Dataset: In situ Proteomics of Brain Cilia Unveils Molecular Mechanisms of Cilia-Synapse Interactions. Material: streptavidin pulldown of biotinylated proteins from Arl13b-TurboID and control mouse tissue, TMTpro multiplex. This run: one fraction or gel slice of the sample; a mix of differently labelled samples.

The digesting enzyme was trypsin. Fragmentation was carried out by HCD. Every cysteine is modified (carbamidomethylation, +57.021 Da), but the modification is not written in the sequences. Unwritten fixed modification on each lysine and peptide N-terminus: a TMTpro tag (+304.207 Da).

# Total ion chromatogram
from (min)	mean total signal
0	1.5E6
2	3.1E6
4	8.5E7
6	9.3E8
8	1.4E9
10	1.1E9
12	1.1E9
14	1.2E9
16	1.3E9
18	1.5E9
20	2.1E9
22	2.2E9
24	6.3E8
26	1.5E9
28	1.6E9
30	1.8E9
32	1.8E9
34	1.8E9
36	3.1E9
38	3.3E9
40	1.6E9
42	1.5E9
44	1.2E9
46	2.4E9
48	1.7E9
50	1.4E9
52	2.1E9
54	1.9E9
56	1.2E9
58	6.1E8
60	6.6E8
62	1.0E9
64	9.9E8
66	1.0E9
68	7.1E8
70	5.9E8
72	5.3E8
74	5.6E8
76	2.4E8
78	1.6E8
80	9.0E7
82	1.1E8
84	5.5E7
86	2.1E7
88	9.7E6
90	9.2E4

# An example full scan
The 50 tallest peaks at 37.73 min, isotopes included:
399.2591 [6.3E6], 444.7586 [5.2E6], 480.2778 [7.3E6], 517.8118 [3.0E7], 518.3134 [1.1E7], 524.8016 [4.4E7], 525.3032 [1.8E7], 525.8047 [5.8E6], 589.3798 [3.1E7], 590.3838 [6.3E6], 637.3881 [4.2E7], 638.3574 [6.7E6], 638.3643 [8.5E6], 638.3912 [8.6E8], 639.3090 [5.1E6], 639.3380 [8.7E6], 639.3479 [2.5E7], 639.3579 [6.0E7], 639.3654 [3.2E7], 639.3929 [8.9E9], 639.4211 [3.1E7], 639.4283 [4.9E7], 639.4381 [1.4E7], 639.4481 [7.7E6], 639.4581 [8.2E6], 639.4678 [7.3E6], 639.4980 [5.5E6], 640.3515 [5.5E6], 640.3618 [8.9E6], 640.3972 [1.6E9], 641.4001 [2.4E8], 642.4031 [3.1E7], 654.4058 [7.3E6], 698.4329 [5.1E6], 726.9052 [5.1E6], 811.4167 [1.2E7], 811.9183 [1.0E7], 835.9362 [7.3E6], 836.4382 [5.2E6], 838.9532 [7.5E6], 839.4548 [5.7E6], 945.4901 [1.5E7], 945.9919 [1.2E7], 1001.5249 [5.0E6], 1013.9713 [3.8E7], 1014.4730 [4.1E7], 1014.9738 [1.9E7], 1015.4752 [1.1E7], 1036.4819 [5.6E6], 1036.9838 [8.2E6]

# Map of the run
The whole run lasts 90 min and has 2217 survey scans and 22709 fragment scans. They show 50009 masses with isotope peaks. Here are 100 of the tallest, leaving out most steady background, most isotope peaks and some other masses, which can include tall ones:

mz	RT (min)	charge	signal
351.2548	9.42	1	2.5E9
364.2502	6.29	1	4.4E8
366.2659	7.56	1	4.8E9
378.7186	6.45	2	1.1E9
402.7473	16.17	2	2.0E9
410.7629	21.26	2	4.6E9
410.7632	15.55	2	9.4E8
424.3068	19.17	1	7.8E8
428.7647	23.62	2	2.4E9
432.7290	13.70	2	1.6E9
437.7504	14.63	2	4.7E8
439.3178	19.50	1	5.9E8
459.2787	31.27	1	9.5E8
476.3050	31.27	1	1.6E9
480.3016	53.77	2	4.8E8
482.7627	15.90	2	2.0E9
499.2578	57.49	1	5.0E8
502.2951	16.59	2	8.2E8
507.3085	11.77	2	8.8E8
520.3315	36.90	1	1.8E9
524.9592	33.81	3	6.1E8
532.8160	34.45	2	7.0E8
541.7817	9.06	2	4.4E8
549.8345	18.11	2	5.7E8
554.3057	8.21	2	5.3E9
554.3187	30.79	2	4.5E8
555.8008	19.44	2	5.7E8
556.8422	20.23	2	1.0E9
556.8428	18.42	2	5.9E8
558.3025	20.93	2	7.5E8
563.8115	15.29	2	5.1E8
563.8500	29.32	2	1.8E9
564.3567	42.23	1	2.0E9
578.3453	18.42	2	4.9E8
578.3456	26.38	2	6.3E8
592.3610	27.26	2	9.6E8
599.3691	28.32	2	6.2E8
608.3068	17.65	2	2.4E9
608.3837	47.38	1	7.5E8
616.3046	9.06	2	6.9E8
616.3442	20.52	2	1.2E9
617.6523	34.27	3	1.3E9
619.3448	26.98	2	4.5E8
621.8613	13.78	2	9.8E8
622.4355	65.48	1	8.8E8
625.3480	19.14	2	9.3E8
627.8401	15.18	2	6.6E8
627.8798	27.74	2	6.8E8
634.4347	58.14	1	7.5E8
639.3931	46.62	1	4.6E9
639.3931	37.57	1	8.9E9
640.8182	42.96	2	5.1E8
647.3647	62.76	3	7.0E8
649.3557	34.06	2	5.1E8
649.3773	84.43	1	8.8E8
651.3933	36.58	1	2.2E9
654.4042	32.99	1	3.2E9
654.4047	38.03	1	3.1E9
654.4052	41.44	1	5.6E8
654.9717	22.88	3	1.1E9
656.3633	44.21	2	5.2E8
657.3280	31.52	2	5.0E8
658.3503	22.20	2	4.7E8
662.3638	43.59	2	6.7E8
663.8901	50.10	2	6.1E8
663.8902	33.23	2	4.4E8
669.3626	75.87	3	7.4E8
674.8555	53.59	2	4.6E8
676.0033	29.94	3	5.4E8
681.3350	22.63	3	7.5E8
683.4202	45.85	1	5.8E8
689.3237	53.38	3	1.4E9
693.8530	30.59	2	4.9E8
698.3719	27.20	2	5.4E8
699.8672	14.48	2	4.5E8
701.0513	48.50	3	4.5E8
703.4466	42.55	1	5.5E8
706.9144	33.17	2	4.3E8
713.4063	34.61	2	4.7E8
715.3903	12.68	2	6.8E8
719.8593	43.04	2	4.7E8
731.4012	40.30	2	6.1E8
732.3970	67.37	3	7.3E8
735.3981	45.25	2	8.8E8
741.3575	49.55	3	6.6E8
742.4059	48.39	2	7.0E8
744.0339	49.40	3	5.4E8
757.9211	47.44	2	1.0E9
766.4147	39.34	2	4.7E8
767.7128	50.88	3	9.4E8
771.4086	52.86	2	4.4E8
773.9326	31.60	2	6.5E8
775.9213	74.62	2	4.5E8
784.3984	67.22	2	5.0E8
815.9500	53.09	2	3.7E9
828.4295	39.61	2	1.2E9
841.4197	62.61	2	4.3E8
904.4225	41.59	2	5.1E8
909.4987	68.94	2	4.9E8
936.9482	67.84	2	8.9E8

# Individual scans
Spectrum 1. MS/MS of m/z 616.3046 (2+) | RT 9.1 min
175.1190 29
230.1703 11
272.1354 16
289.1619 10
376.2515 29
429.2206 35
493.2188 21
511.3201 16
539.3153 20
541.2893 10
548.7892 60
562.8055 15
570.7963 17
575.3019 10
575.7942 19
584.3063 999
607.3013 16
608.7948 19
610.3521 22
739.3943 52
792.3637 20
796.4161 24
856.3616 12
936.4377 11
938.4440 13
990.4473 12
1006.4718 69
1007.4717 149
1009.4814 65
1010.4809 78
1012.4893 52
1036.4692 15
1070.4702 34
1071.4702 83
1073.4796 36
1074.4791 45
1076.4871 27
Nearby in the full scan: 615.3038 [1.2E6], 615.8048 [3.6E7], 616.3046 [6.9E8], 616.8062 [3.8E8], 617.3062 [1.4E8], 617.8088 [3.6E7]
Candidate peptides:
#1 AYAEGM(ox)NR (confidence 90%)
Matched peaks: 175.1190 y1; 272.1354 y2-NH3; 289.1619 y2; 376.2515 b1; 429.2206 y4-CH4SO; 493.2188 y4; 511.3201 a2; 539.3153 b2; 584.3063 precursor-CH4SO 2+; 607.3013 precursor-H2O 2+; 610.3521 b3; 739.3943 b4; 792.3637 y7-CH4SO; 796.4161 b5; 856.3616 y7

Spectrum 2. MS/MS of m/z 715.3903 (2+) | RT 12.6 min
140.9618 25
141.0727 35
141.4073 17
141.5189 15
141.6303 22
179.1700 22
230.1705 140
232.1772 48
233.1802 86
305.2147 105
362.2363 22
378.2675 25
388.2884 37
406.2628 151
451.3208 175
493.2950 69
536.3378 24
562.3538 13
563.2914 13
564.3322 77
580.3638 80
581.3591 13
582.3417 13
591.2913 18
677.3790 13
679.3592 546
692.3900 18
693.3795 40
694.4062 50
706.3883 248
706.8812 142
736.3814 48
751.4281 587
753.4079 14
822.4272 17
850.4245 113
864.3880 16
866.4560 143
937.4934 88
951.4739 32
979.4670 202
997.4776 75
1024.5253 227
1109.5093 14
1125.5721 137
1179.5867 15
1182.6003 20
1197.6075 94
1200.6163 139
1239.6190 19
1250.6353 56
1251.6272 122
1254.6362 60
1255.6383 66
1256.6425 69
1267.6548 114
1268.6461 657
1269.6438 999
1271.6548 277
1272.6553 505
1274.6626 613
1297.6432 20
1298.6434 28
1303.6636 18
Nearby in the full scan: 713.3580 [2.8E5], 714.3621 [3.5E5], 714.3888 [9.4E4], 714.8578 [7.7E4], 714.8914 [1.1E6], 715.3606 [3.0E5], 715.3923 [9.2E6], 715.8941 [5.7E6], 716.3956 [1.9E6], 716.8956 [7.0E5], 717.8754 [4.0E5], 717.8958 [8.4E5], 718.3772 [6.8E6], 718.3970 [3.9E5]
Candidate peptides:
#1 TSADGNEK (confidence 99%)
Matched peaks: 305.2147 whole tag; 378.2675 a1; 406.2628 b1; 451.3208 y1; 493.2950 b2; 536.3378 a3; 562.3538 y2-H2O; 564.3322 b3; 580.3638 y2; 677.3790 y3-NH3; 679.3592 b4; 694.4062 y3; 706.3883 precursor-H2O 2+; 706.8812 precursor-NH3 2+; 736.3814 b5; 751.4281 y4; 822.4272 a6; 850.4245 b6; 866.4560 y5; 937.4934 y6; 951.4739 a7; 979.4670 b7; 1024.5253 y7

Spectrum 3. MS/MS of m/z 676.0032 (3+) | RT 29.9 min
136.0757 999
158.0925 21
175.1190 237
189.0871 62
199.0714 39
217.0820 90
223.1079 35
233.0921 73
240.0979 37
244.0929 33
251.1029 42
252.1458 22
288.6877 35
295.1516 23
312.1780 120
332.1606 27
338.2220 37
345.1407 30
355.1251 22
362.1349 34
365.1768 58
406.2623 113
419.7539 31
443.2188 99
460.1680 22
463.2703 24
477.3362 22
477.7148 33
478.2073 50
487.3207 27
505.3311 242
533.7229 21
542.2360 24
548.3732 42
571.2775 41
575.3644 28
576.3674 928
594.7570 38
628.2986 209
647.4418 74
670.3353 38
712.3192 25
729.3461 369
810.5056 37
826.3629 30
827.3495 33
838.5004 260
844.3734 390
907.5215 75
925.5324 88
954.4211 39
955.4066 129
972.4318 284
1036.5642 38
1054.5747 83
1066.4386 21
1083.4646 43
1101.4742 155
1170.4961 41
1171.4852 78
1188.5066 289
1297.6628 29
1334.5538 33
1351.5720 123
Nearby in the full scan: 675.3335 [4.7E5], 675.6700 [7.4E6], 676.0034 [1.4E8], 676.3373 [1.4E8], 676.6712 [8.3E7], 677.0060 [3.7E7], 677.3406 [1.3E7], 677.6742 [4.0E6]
Candidate peptides:
#1 TVAVYSEQDTGQMHR (confidence 99%)
Matched peaks: 136.0757 Y immonium; 158.0925 y1-NH3; 175.1190 y1; 189.0871 internal SE-CO; 199.0714 internal SE-H2O; 217.0820 internal SE; 223.1079 internal YS-CO; 233.0921 internal YS-H2O; 244.0929 internal QD; 251.1029 internal YS; 295.1516 y2-NH3; 312.1780 y2; 345.1407 internal SEQ; 365.1768 y6 2+; 406.2623 b1; 443.2188 y3; 460.1680 internal SEQD; 477.3362 a2; 477.7148 y8-H2O 2+; 478.2073 y8-NH3 2+; 487.3207 b2-H2O; 505.3311 b2; 542.2360 y9-H2O 2+; 548.3732 a3; 571.2775 y4; 576.3674 b3; 594.7570 y10 2+; 628.2986 y5; 670.3353 precursor-NH3 3+; 712.3192 y6-NH3; 729.3461 y6; 810.5056 a5; 826.3629 y7-H2O; 827.3495 y7-NH3; 838.5004 b5; 844.3734 y7; 907.5215 b6-H2O; 925.5324 b6; 954.4211 y8-H2O; 955.4066 y8-NH3; 972.4318 y8; 1036.5642 b7-H2O; 1054.5747 b7; 1083.4646 y9-H2O; 1101.4742 y9; 1170.4961 y10-H2O; 1171.4852 y10-NH3; 1188.5066 y10; 1297.6628 b9; 1334.5538 y11-NH3; 1351.5720 y11

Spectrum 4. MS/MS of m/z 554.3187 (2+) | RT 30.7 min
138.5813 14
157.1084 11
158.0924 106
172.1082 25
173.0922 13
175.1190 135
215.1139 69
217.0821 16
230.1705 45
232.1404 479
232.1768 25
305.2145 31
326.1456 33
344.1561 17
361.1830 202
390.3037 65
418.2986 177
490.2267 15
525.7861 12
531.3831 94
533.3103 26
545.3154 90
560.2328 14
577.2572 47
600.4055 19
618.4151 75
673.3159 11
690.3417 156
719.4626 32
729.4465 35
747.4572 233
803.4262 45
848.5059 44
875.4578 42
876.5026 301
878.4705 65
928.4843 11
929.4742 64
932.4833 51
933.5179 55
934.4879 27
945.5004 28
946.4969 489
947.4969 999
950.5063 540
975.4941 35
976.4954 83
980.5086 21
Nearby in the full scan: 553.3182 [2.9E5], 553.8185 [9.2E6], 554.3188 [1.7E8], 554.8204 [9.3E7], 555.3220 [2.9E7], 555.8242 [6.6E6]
Candidate peptides:
#1 ILSEEGR (confidence 99%)
Matched peaks: 157.1084 y1-H2O; 158.0924 y1-NH3; 175.1190 y1; 215.1139 y2-NH3; 217.0821 internal SE; 232.1404 y2; 305.2145 whole tag; 344.1561 y3-NH3; 361.1830 y3; 390.3037 a1; 418.2986 b1; 490.2267 y4; 531.3831 b2; 545.3154 precursor-H2O 2+; 560.2328 y5-NH3; 577.2572 y5; 600.4055 b3-H2O; 618.4151 b3; 673.3159 y6-NH3; 690.3417 y6; 719.4626 a4; 729.4465 b4-H2O; 747.4572 b4; 848.5059 a5; 876.5026 b5; 933.5179 b6

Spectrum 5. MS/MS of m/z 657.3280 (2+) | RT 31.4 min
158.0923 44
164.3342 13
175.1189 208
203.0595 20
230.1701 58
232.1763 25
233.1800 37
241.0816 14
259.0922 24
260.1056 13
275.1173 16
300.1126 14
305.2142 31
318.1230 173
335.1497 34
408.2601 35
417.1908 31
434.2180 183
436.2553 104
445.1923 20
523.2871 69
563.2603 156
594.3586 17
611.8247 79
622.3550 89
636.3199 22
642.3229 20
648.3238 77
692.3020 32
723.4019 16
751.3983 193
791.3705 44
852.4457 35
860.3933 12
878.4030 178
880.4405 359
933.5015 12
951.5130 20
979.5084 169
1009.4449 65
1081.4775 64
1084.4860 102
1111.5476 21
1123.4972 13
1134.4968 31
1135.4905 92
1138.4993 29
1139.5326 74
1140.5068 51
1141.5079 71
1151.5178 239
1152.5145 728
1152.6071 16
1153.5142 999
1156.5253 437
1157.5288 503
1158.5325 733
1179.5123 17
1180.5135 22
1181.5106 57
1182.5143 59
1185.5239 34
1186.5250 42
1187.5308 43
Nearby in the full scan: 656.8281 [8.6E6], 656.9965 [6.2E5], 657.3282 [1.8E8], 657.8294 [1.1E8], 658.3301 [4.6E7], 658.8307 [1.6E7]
Candidate peptides:
#1 MSVEEVCR (confidence 99%)
Matched peaks: 158.0923 y1-NH3; 175.1189 y1; 305.2142 whole tag; 318.1230 y2-NH3; 335.1497 y2; 408.2601 a1; 417.1908 y3-NH3; 434.2180 y3; 436.2553 b1; 445.1923 internal SVEE; 523.2871 b2; 563.2603 y4; 594.3586 a3; 622.3550 b3; 648.3238 precursor-H2O 2+; 692.3020 y5; 723.4019 a4; 751.3983 b4; 791.3705 y6; 852.4457 a5; 860.3933 y7-H2O; 878.4030 y7; 880.4405 b5; 951.5130 a6; 979.5084 b6; 1111.5476 a7; 1139.5326 b7

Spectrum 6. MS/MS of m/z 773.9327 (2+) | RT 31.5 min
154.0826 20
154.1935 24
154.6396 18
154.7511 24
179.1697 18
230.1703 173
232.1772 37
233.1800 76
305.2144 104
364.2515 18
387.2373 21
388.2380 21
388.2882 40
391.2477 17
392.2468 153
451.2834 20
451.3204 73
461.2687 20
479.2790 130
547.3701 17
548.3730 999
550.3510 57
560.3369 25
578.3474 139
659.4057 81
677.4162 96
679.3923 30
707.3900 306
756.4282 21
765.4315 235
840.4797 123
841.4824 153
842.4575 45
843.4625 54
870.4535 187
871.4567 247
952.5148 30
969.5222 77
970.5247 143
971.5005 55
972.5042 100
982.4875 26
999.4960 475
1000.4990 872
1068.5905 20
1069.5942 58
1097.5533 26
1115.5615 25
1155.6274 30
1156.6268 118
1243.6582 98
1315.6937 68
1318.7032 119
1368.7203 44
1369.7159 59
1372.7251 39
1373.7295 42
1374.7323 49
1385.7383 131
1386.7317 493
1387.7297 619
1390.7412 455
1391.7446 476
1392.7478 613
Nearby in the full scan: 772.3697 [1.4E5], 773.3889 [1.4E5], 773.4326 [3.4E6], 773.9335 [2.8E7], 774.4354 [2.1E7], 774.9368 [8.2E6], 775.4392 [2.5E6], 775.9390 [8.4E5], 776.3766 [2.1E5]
Candidate peptides:
#1 SSVEYEPK (confidence 99%)
Matched peaks: 305.2144 whole tag; 364.2515 a1; 392.2468 b1; 451.2834 a2; 451.3204 y1; 461.2687 b2-H2O; 479.2790 b2; 548.3730 y2; 550.3510 a3; 560.3369 b3-H2O; 578.3474 b3; 659.4057 y3-H2O; 677.4162 y3; 679.3923 a4; 707.3900 b4; 840.4797 y4; 842.4575 a5; 870.4535 b5; 969.5222 y5; 971.5005 a6; 999.4960 b6; 1068.5905 y6; 1155.6274 y7

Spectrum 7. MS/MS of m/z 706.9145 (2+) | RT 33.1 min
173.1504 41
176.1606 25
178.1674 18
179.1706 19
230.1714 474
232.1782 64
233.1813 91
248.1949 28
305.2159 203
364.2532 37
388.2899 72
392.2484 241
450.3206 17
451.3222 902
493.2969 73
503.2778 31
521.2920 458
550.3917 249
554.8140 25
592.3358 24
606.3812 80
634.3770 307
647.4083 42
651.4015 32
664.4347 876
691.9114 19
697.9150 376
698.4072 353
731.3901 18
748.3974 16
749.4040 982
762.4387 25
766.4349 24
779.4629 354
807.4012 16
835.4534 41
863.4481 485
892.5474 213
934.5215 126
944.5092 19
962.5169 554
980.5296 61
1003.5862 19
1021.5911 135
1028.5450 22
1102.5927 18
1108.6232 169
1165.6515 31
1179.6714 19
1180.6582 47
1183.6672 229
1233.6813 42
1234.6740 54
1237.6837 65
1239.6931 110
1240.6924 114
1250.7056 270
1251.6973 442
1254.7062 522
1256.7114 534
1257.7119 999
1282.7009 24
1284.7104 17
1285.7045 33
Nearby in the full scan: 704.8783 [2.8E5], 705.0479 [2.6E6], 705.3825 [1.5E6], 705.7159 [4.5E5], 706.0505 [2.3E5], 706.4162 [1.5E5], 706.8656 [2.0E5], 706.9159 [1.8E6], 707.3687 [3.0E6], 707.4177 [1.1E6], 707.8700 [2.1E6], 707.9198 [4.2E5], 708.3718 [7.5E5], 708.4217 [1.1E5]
Candidate peptides:
#1 SEIDNVK (confidence 99%)
Matched peaks: 305.2159 whole tag; 364.2532 a1; 392.2484 b1; 451.3222 y1; 493.2969 a2; 503.2778 b2-H2O; 521.2920 b2; 550.3917 y2; 606.3812 a3; 634.3770 b3; 647.4083 y3-NH3; 664.4347 y3; 697.9150 precursor-H2O 2+; 698.4072 precursor-NH3 2+; 731.3901 b4-H2O; 749.4040 b4; 762.4387 y4-NH3; 779.4629 y4; 835.4534 a5; 863.4481 b5; 892.5474 y5; 934.5215 a6; 944.5092 b6-H2O; 962.5169 b6; 1003.5862 y6-H2O; 1021.5911 y6

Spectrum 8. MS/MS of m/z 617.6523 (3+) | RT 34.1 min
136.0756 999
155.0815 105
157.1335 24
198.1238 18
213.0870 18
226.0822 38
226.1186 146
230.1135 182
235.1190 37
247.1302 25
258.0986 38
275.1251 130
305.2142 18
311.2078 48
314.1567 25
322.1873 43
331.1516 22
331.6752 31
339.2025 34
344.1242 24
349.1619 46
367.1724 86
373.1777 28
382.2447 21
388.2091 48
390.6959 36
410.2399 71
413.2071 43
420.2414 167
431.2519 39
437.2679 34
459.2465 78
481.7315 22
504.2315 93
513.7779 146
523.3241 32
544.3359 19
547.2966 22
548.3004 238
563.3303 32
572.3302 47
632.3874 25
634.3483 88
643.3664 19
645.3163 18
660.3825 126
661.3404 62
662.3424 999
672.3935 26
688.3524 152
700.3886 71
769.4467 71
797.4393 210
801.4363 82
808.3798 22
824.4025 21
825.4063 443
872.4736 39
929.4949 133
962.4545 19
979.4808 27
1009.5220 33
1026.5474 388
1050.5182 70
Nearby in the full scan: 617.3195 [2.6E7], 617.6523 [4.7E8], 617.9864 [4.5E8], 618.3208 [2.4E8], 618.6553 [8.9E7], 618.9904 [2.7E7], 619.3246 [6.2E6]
Candidate peptides:
#1 DQNYPGAIAIHHPN (confidence 99%)
Matched peaks: 136.0756 Y immonium; 155.0815 internal PG; 213.0870 y2-NH3; 226.1186 internal PGA; 230.1135 y2; 235.1190 internal HP; 247.1302 internal HH-CO; 275.1251 internal HH; 305.2142 whole tag; 322.1873 internal AIH; 339.2025 internal PGAI; 349.1619 y3-H2O; 367.1724 y3; 388.2091 internal IHH; 410.2399 internal PGAIA; 420.2414 b1; 459.2465 internal AIHH; 504.2315 y4; 513.7779 y10 2+; 523.3241 internal PGAIAI; 548.3004 b2; 634.3483 a3; 645.3163 b3-NH3; 662.3424 b3; 688.3524 y6; 801.4363 y7; 808.3798 b4-NH3; 825.4063 b4; 872.4736 y8; 929.4949 y9; 962.4545 b6-NH3; 979.4808 b6; 1009.5220 y10-NH3; 1026.5474 y10; 1050.5182 b7

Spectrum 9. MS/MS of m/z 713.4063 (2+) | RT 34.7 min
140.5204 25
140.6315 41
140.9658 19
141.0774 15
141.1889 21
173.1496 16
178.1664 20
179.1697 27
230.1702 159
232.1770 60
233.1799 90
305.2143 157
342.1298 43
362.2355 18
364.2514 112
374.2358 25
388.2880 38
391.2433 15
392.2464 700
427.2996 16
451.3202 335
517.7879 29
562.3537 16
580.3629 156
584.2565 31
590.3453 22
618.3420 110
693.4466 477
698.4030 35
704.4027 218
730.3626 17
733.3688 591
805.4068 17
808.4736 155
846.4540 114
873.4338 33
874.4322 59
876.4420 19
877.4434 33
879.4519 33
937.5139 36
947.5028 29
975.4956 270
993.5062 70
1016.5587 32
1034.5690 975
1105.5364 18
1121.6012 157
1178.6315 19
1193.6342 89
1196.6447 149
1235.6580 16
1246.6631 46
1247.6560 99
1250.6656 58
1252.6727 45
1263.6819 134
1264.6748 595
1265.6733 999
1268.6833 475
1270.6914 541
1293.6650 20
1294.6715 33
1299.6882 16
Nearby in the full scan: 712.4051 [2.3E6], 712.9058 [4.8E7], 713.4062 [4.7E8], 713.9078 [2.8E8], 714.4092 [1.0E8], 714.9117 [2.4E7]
Candidate peptides:
#1 SPEDLEK (confidence 99%)
Matched peaks: 305.2143 whole tag; 342.1298 internal PED; 364.2514 a1; 392.2464 b1; 451.3202 y1; 517.7879 y6 2+; 562.3537 y2-H2O; 580.3629 y2; 584.2565 internal PEDLE; 590.3453 a3; 618.3420 b3; 693.4466 y3; 704.4027 precursor-H2O 2+; 733.3688 b4; 808.4736 y4; 846.4540 b5; 937.5139 y5; 947.5028 a6; 975.4956 b6; 1016.5587 y6-H2O; 1034.5690 y6

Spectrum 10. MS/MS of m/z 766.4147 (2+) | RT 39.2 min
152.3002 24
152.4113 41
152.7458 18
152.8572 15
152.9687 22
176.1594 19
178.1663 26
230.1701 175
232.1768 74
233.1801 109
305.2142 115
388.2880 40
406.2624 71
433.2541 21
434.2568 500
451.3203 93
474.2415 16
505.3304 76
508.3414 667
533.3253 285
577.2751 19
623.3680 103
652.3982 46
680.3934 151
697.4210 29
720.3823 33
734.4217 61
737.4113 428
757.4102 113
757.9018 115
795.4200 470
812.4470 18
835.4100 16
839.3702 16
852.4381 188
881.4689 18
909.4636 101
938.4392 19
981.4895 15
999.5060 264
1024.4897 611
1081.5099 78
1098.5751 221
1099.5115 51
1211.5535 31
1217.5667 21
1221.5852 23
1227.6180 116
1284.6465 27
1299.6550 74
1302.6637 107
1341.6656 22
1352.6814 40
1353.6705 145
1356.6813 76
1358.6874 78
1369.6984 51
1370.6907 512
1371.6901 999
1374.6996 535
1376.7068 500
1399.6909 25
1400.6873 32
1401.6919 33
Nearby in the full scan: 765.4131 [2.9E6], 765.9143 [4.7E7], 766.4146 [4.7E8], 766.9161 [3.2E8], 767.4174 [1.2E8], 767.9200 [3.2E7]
Candidate peptides:
#1 EVFDNDGK (confidence 99%)
Matched peaks: 305.2142 whole tag; 406.2624 a1; 434.2568 b1; 451.3203 y1; 505.3304 a2; 508.3414 y2; 533.3253 b2; 623.3680 y3; 652.3982 a3; 680.3934 b3; 720.3823 y4-NH3; 737.4113 y4; 757.4102 precursor-H2O 2+; 757.9018 precursor-NH3 2+; 795.4200 b4; 835.4100 y5-NH3; 852.4381 y5; 881.4689 a5; 909.4636 b5; 981.4895 y6-H2O; 999.5060 y6; 1024.4897 b6; 1081.5099 b7; 1098.5751 y7

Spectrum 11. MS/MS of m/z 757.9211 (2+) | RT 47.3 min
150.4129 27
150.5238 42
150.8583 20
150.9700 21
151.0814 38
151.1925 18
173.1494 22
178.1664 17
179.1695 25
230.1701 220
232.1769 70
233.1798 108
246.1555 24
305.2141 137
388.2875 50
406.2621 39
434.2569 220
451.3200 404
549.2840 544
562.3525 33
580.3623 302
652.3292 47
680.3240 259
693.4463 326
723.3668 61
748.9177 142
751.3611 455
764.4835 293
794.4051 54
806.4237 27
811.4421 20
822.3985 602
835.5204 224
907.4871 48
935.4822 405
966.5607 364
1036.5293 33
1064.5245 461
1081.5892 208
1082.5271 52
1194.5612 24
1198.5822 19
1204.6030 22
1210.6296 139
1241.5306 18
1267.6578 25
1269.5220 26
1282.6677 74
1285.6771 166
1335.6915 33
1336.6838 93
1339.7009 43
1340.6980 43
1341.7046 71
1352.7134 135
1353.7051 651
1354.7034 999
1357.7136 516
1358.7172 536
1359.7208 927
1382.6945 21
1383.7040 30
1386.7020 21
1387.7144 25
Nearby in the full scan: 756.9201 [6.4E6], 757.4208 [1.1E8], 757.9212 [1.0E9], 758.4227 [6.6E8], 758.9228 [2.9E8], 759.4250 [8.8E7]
Candidate peptides:
#1 EDMAALEK (confidence 99%)
Matched peaks: 305.2141 whole tag; 406.2621 a1; 434.2569 b1; 451.3200 y1; 549.2840 b2; 562.3525 y2-H2O; 580.3623 y2; 652.3292 a3; 680.3240 b3; 693.4463 y3; 723.3668 a4; 748.9177 precursor-H2O 2+; 751.3611 b4; 764.4835 y4; 794.4051 a5; 822.3985 b5; 835.5204 y5; 907.4871 a6; 935.4822 b6; 966.5607 y6; 1036.5293 a7; 1064.5245 b7; 1081.5892 y7

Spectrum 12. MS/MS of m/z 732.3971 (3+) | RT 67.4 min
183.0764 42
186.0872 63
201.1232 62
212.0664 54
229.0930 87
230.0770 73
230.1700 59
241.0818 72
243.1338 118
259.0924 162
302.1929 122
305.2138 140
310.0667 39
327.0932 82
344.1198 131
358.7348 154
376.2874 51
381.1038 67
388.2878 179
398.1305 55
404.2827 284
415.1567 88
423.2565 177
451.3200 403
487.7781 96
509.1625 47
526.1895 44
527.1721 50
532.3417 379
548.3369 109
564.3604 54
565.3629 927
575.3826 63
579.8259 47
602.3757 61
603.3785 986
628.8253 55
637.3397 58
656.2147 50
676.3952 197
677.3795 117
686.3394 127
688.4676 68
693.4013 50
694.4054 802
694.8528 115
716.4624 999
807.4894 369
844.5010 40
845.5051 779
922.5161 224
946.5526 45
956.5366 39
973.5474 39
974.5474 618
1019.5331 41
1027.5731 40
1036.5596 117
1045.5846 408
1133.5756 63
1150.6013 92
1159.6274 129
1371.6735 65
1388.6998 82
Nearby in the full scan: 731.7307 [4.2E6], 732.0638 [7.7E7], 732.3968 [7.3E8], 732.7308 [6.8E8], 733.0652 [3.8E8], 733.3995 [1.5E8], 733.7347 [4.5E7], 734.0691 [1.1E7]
Candidate peptides:
#1 VQALEEANNDLENK (confidence 99%)
Matched peaks: 186.0872 internal AN; 229.0930 internal NN; 230.0770 internal ND; 241.0818 internal EE-H2O; 243.1338 internal LE; 259.0924 internal EE; 305.2138 whole tag; 344.1198 internal NND; 376.2874 a1; 404.2827 b1; 415.1567 internal ANND; 451.3200 y1; 532.3417 b2; 548.3369 y2-NH3; 565.3629 y2; 575.3826 a3; 603.3785 b3; 676.3952 y3-H2O; 677.3795 y3-NH3; 688.4676 a4; 694.4054 y3; 716.4624 b4; 807.4894 y4; 845.5051 b5; 922.5161 y5; 946.5526 a6; 956.5366 b6-H2O; 974.5474 b6; 1019.5331 y6-NH3; 1027.5731 b7-H2O; 1036.5596 y6; 1045.5846 b7; 1133.5756 y7-NH3; 1150.6013 y7; 1159.6274 b8; 1371.6735 b10-NH3; 1388.6998 b10

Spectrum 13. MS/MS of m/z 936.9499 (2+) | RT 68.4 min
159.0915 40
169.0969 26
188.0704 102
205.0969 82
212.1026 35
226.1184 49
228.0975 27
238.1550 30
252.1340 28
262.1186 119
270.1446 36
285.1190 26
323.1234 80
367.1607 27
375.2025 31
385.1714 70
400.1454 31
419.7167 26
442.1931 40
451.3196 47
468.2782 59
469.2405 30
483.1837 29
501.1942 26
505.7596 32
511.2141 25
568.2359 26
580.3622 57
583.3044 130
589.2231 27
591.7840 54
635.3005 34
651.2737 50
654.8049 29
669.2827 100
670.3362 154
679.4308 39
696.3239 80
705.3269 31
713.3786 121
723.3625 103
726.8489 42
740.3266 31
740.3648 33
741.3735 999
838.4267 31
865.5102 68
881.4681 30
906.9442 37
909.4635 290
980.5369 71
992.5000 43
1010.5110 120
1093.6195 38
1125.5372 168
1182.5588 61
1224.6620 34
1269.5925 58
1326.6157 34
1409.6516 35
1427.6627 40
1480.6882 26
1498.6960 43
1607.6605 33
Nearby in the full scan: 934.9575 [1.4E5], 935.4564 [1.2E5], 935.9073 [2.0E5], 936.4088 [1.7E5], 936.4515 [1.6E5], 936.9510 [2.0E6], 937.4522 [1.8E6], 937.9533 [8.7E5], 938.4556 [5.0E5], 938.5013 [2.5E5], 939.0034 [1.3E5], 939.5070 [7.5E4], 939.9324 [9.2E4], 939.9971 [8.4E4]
Candidate peptides:
#1 YDSAPATDGSGTALGW (confidence 99%)
Matched peaks: 159.0915 W immonium; 169.0969 internal AP; 205.0969 y1; 252.1340 internal PAT-H2O; 262.1186 y2; 270.1446 internal PAT; 375.2025 y3; 385.1714 internal PATD; 442.1931 internal PATDG; 468.2782 b1; 583.3044 b2; 670.3362 b3; 713.3786 a4; 723.3625 b4-H2O; 741.3735 b4; 838.4267 b5; 881.4681 a6; 909.4635 b6; 992.5000 b7-H2O; 1010.5110 b7; 1125.5372 b8; 1182.5588 b9; 1269.5925 b10; 1326.6157 b11; 1409.6516 b12-H2O; 1427.6627 b12; 1480.6882 b13-H2O; 1498.6960 b13

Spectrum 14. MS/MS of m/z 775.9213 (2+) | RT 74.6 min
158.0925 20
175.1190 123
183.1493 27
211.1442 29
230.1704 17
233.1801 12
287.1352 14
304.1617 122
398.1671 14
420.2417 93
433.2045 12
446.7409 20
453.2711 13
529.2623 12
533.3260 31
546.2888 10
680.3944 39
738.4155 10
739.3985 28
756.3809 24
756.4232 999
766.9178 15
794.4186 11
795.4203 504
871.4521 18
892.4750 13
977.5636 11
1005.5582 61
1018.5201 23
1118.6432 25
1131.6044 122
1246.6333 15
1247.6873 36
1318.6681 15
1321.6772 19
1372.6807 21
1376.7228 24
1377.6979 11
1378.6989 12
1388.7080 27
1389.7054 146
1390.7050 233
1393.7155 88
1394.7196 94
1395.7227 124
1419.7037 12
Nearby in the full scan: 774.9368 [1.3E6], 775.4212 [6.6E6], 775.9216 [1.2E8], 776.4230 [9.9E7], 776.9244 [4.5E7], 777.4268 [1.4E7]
Candidate peptides:
#1 DLFDPIIEER (confidence 99%)
Matched peaks: 158.0925 y1-NH3; 175.1190 y1; 183.1493 internal PI-CO; 211.1442 internal PI; 287.1352 y2-NH3; 304.1617 y2; 420.2417 b1; 433.2045 y3; 453.2711 internal PIIE; 529.2623 y4-NH3; 533.3260 b2; 546.2888 y4; 680.3944 b3; 738.4155 y6-H2O; 739.3985 y6-NH3; 756.4232 y6; 766.9178 precursor-H2O 2+; 795.4203 b4; 871.4521 y7; 892.4750 b5; 977.5636 a6; 1005.5582 b6; 1018.5201 y8; 1118.6432 b7; 1131.6044 y9; 1247.6873 b8; 1376.7228 b9

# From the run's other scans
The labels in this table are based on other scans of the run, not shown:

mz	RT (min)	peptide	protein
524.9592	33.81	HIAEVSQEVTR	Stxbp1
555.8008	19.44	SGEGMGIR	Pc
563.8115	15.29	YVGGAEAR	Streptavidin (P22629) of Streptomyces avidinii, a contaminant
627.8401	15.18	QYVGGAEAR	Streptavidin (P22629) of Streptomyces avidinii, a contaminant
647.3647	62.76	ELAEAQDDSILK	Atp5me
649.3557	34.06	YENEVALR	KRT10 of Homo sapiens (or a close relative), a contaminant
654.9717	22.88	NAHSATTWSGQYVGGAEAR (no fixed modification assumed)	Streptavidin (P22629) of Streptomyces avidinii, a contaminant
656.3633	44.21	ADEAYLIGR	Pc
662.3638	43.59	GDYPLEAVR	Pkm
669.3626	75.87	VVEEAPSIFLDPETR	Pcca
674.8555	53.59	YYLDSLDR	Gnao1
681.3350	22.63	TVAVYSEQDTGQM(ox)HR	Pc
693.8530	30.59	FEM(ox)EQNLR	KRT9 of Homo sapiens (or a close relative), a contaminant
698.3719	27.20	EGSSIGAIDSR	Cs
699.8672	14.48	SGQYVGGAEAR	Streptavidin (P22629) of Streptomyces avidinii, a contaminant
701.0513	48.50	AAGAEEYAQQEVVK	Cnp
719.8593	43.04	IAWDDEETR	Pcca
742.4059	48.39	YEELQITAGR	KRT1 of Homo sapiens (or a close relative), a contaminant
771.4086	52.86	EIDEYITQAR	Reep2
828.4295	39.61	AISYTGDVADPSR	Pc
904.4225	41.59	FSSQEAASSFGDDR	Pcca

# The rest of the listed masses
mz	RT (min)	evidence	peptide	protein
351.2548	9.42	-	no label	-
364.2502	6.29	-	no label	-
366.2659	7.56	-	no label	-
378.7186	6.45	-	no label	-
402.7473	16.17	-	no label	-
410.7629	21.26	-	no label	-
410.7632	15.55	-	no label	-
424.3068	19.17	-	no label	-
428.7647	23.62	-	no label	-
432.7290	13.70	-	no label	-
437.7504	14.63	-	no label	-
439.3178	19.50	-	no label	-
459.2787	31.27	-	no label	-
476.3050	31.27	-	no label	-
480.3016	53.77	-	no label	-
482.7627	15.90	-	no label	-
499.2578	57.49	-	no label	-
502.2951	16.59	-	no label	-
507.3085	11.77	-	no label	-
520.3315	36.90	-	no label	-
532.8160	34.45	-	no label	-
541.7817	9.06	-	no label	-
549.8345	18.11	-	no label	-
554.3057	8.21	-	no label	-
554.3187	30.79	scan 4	ILSEEGR	Kcnab2
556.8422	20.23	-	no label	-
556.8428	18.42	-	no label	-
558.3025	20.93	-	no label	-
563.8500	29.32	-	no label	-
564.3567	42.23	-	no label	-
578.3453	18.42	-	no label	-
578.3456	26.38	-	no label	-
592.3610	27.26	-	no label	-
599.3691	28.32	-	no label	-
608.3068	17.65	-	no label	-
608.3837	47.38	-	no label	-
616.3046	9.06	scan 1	AYAEGM(ox)NR	Cs
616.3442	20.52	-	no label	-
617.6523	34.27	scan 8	DQNYPGAIAIHHPN	Protease 1 (P15636) of Achromobacter lyticus, a contaminant
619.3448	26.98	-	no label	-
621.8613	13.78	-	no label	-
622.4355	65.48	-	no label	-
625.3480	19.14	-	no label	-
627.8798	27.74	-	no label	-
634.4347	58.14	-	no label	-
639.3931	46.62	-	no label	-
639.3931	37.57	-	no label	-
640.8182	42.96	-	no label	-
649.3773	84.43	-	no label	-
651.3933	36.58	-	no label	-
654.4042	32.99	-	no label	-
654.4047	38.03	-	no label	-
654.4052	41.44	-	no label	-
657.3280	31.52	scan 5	MSVEEVCR	Atp1a3
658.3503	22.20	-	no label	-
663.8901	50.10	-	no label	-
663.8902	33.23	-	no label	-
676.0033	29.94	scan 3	TVAVYSEQDTGQMHR	Pc
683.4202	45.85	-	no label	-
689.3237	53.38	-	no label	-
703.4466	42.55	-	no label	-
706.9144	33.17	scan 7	SEIDNVK	KRT1 of Homo sapiens (or a close relative), a contaminant
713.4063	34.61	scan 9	SPEDLEK	Ank2 (or a close relative)
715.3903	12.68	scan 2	TSADGNEK	Ywhag
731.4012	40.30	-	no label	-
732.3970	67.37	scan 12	VQALEEANNDLENK	KRT9 of Homo sapiens (or a close relative), a contaminant
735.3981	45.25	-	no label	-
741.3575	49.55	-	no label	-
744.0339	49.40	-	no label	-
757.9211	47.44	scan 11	EDMAALEK	Tuba1a (or a close relative)
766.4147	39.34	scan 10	EVFDNDGK	Ppp3ca
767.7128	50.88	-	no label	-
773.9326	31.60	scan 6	SSVEYEPK	Pcca
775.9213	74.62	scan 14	DLFDPIIEER	Ckb
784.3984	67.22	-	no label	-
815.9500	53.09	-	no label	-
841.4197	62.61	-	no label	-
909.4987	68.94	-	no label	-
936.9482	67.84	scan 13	YDSAPATDGSGTALGW	Streptavidin (P22629) of Streptomyces avidinii, a contaminant

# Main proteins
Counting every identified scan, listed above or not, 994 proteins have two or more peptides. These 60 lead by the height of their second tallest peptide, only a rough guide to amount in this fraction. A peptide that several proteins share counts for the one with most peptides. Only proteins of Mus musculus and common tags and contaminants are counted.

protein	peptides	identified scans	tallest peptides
Streptavidin (P22629, Streptomyces avidinii), a common contaminant	18	51	1.1E9 8.9E8 6.6E8
Pyruvate carboxylase, mitochondrial (Pc, Q05920)	58	95	1.2E9 7.5E8 5.7E8
Propionyl-CoA carboxylase alpha chain, mitochondrial (Pcca, Q91ZA3)	29	43	7.4E8 6.5E8 5.1E8
Citrate synthase, mitochondrial (Cs, Q9CZU6)	8	19	6.9E8 6.0E8 5.4E8
Keratin, type I cytoskeletal 10 (KRT10, P13645, Homo sapiens), a common contaminant	21	31	8.9E8 5.1E8 2.9E8
Keratin, type I cytoskeletal 9 (KRT9, P35527, Homo sapiens), a common contaminant	28	43	7.3E8 4.9E8 1.1E8
Keratin, type II cytoskeletal 1 (KRT1, P04264, Homo sapiens), a common contaminant	34	44	7.0E8 4.3E8 4.0E8
Syntaxin-binding protein 1 (Stxbp1, O08599)	26	40	6.1E8 4.1E8 3.4E8
Protease 1 (P15636, Achromobacter lyticus), a common contaminant	28	64	1.3E9 3.7E8 2.2E8
Protein phosphatase 3 catalytic subunit alpha (Ppp3ca, P63328)	8	17	4.7E8 3.6E8 1.0E8
2',3'-cyclic-nucleotide 3'-phosphodiesterase (Cnp, P16330)	12	22	4.5E8 3.2E8 2.1E7
Creatine kinase B-type (Ckb, Q04447)	12	15	4.5E8 3.0E8 1.2E7
Voltage-gated potassium channel subunit beta-2 (Kcnab2, P62482)	4	5	4.5E8 2.9E8 2.7E7
Guanine nucleotide-binding protein G(o) subunit alpha (Gnao1, P18872)	8	11	4.6E8 2.8E8 2.8E7
Heat shock protein HSP 90-beta (Hsp90ab1, P11499)	12	18	2.4E8 2.2E8 1.7E8
Microtubule-associated protein 1B (Map1b, P14873)	41	62	4.4E8 2.1E8 2.0E8
Glycerol-3-phosphate dehydrogenase, mitochondrial (Gpd2, Q64521)	11	16	2.7E8 1.9E8 8.1E7
Cytoplasmic dynein 1 heavy chain 1 (Dync1h1, Q9JHU4)	49	60	2.0E8 1.8E8 7.9E7
Neural cell adhesion molecule 1 (Ncam1, P13595)	18	31	1.8E8 1.8E8 5.5E7
Heat shock cognate 71 kDa protein (Hspa8, P63017)	19	23	3.5E8 1.8E8 1.0E8
Glutamine synthetase (Glul, P15105)	8	11	2.8E8 1.8E8 4.5E7
Spectrin beta chain, non-erythrocytic 1 (Sptbn1, Q62261)	31	40	2.3E8 1.7E8 1.1E8
Annexin A5 (Anxa5, P48036)	7	10	2.0E8 1.7E8 1.2E8
Serine/threonine-protein phosphatase 2A 56 kDa regulatory subunit epsilon isoform (Ppp2r5e, Q61151)	5	7	2.6E8 1.7E8 7.4E6
ATP synthase F(1) complex subunit alpha, mitochondrial (Atp5f1a, Q03265)	13	23	2.1E8 1.6E8 1.3E8
Glutathione S-transferase Mu 1 (Gstm1, P10649)	7	14	3.0E8 1.6E8 1.9E7
14-3-3 protein gamma (Ywhag, P61982)	8	8	6.8E8 1.6E8 2.0E7
Unconventional myosin-Va (Myo5a, Q99104)	19	21	2.0E8 1.5E8 1.2E8
Neurofibromin (Nf1, Q04690)	8	9	3.3E8 1.5E8 8.3E6
Pyruvate kinase PKM (Pkm, P52480)	16	20	6.7E8 1.3E8 5.0E7
Eukaryotic translation initiation factor 3 subunit A (Eif3a, P23116)	17	21	1.5E8 1.2E8 1.1E8
LanC-like protein 2 (Lancl2, Q9JJK2)	14	21	2.8E8 1.1E8 2.1E7
Vesicle-fusing ATPase (Nsf, P46460)	12	20	2.8E8 1.1E8 6.6E7
L-lactate dehydrogenase A chain (Ldha, P06151)	3	5	1.5E8 1.1E8 7.4E7
Tubulin alpha-1A chain (Tuba1a, P68369) (or a close relative)	16	25	1.0E9 1.0E8 4.6E7
Clathrin heavy chain 1 (Cltc, Q68FD5)	9	11	2.5E8 1.0E8 4.1E7
Ezrin (Ezr, P26040)	9	10	3.5E8 9.9E7 7.2E7
Keratin, type II cytoskeletal 2 epidermal (KRT2, P35908, Homo sapiens), a common contaminant	20	30	1.0E8 9.1E7 8.0E7
Protein SCAI (Scai, Q8C8N2)	11	16	9.6E7 8.9E7 7.9E7
Rap1 GTPase-GDP dissociation stimulator 1 (Rap1gds1, E9Q912)	7	9	9.0E7 8.5E7 3.7E6
Glycogen debranching enzyme (Agl, F8VPN4)	12	15	1.1E8 8.4E7 3.4E7
Keratin, type II cytoskeletal 5 (KRT5, P13647, Homo sapiens), a common contaminant	10	14	9.0E7 8.4E7 3.2E7
Glucose-6-phosphate isomerase (Gpi, P06745)	6	8	1.4E8 8.4E7 4.5E6
Ganglioside-induced differentiation-associated protein 1-like 1 (Gdap1l1, Q8VE33)	4	5	3.5E8 8.4E7 7.8E6
V-type proton ATPase catalytic subunit A (Atp6v1a, P50516)	17	22	8.5E7 8.0E7 6.7E7
Septin-7 (Septin7, O55131)	10	14	1.2E8 7.7E7 1.9E7
Elongation factor 2 (Eef2, P58252)	10	12	9.9E7 7.7E7 1.4E7
Trypsin (P00761, Sus scrofa), a common contaminant	7	10	1.5E8 7.6E7 6.0E7
Methylcrotonoyl-CoA carboxylase subunit alpha, mitochondrial (Mccc1, Q99MR8)	18	28	1.6E8 7.4E7 2.2E7
Spectrin alpha chain, non-erythrocytic 1 (Sptan1, P16546)	46	61	1.3E8 7.0E7 6.6E7
Valine--tRNA ligase (Vars1, Q9Z1Q9)	8	10	1.1E8 6.9E7 2.2E7
Cofilin-1 (Cfl1, P18760)	3	7	1.3E8 6.7E7 4.6E6
AP-2 complex subunit mu (Ap2m1, P84091)	5	5	2.0E8 6.4E7 1.4E7
Actin, cytoplasmic 2 (Actg1, P63260)	13	19	1.5E9 6.3E7 3.8E7
V-type proton ATPase subunit E 1 (Atp6v1e1, P50518)	6	9	2.3E8 6.2E7 1.1E7
2-oxoglutarate dehydrogenase complex component E1 (Ogdh, Q60597)	8	10	2.1E8 5.6E7 1.5E7
Dynamin-1 (Dnm1, P39053)	14	18	1.3E8 5.5E7 1.7E7
NADP-dependent malic enzyme (Me1, P06801)	3	3	1.4E8 5.5E7 1.0E7
Sodium/potassium-transporting ATPase subunit beta-1 (Atp1b1, P14094)	3	7	8.2E7 5.4E7 3.5E6
Excitatory amino acid transporter 2 (Slc1a2, P43006)	7	15	9.6E7 5.3E7 2.6E7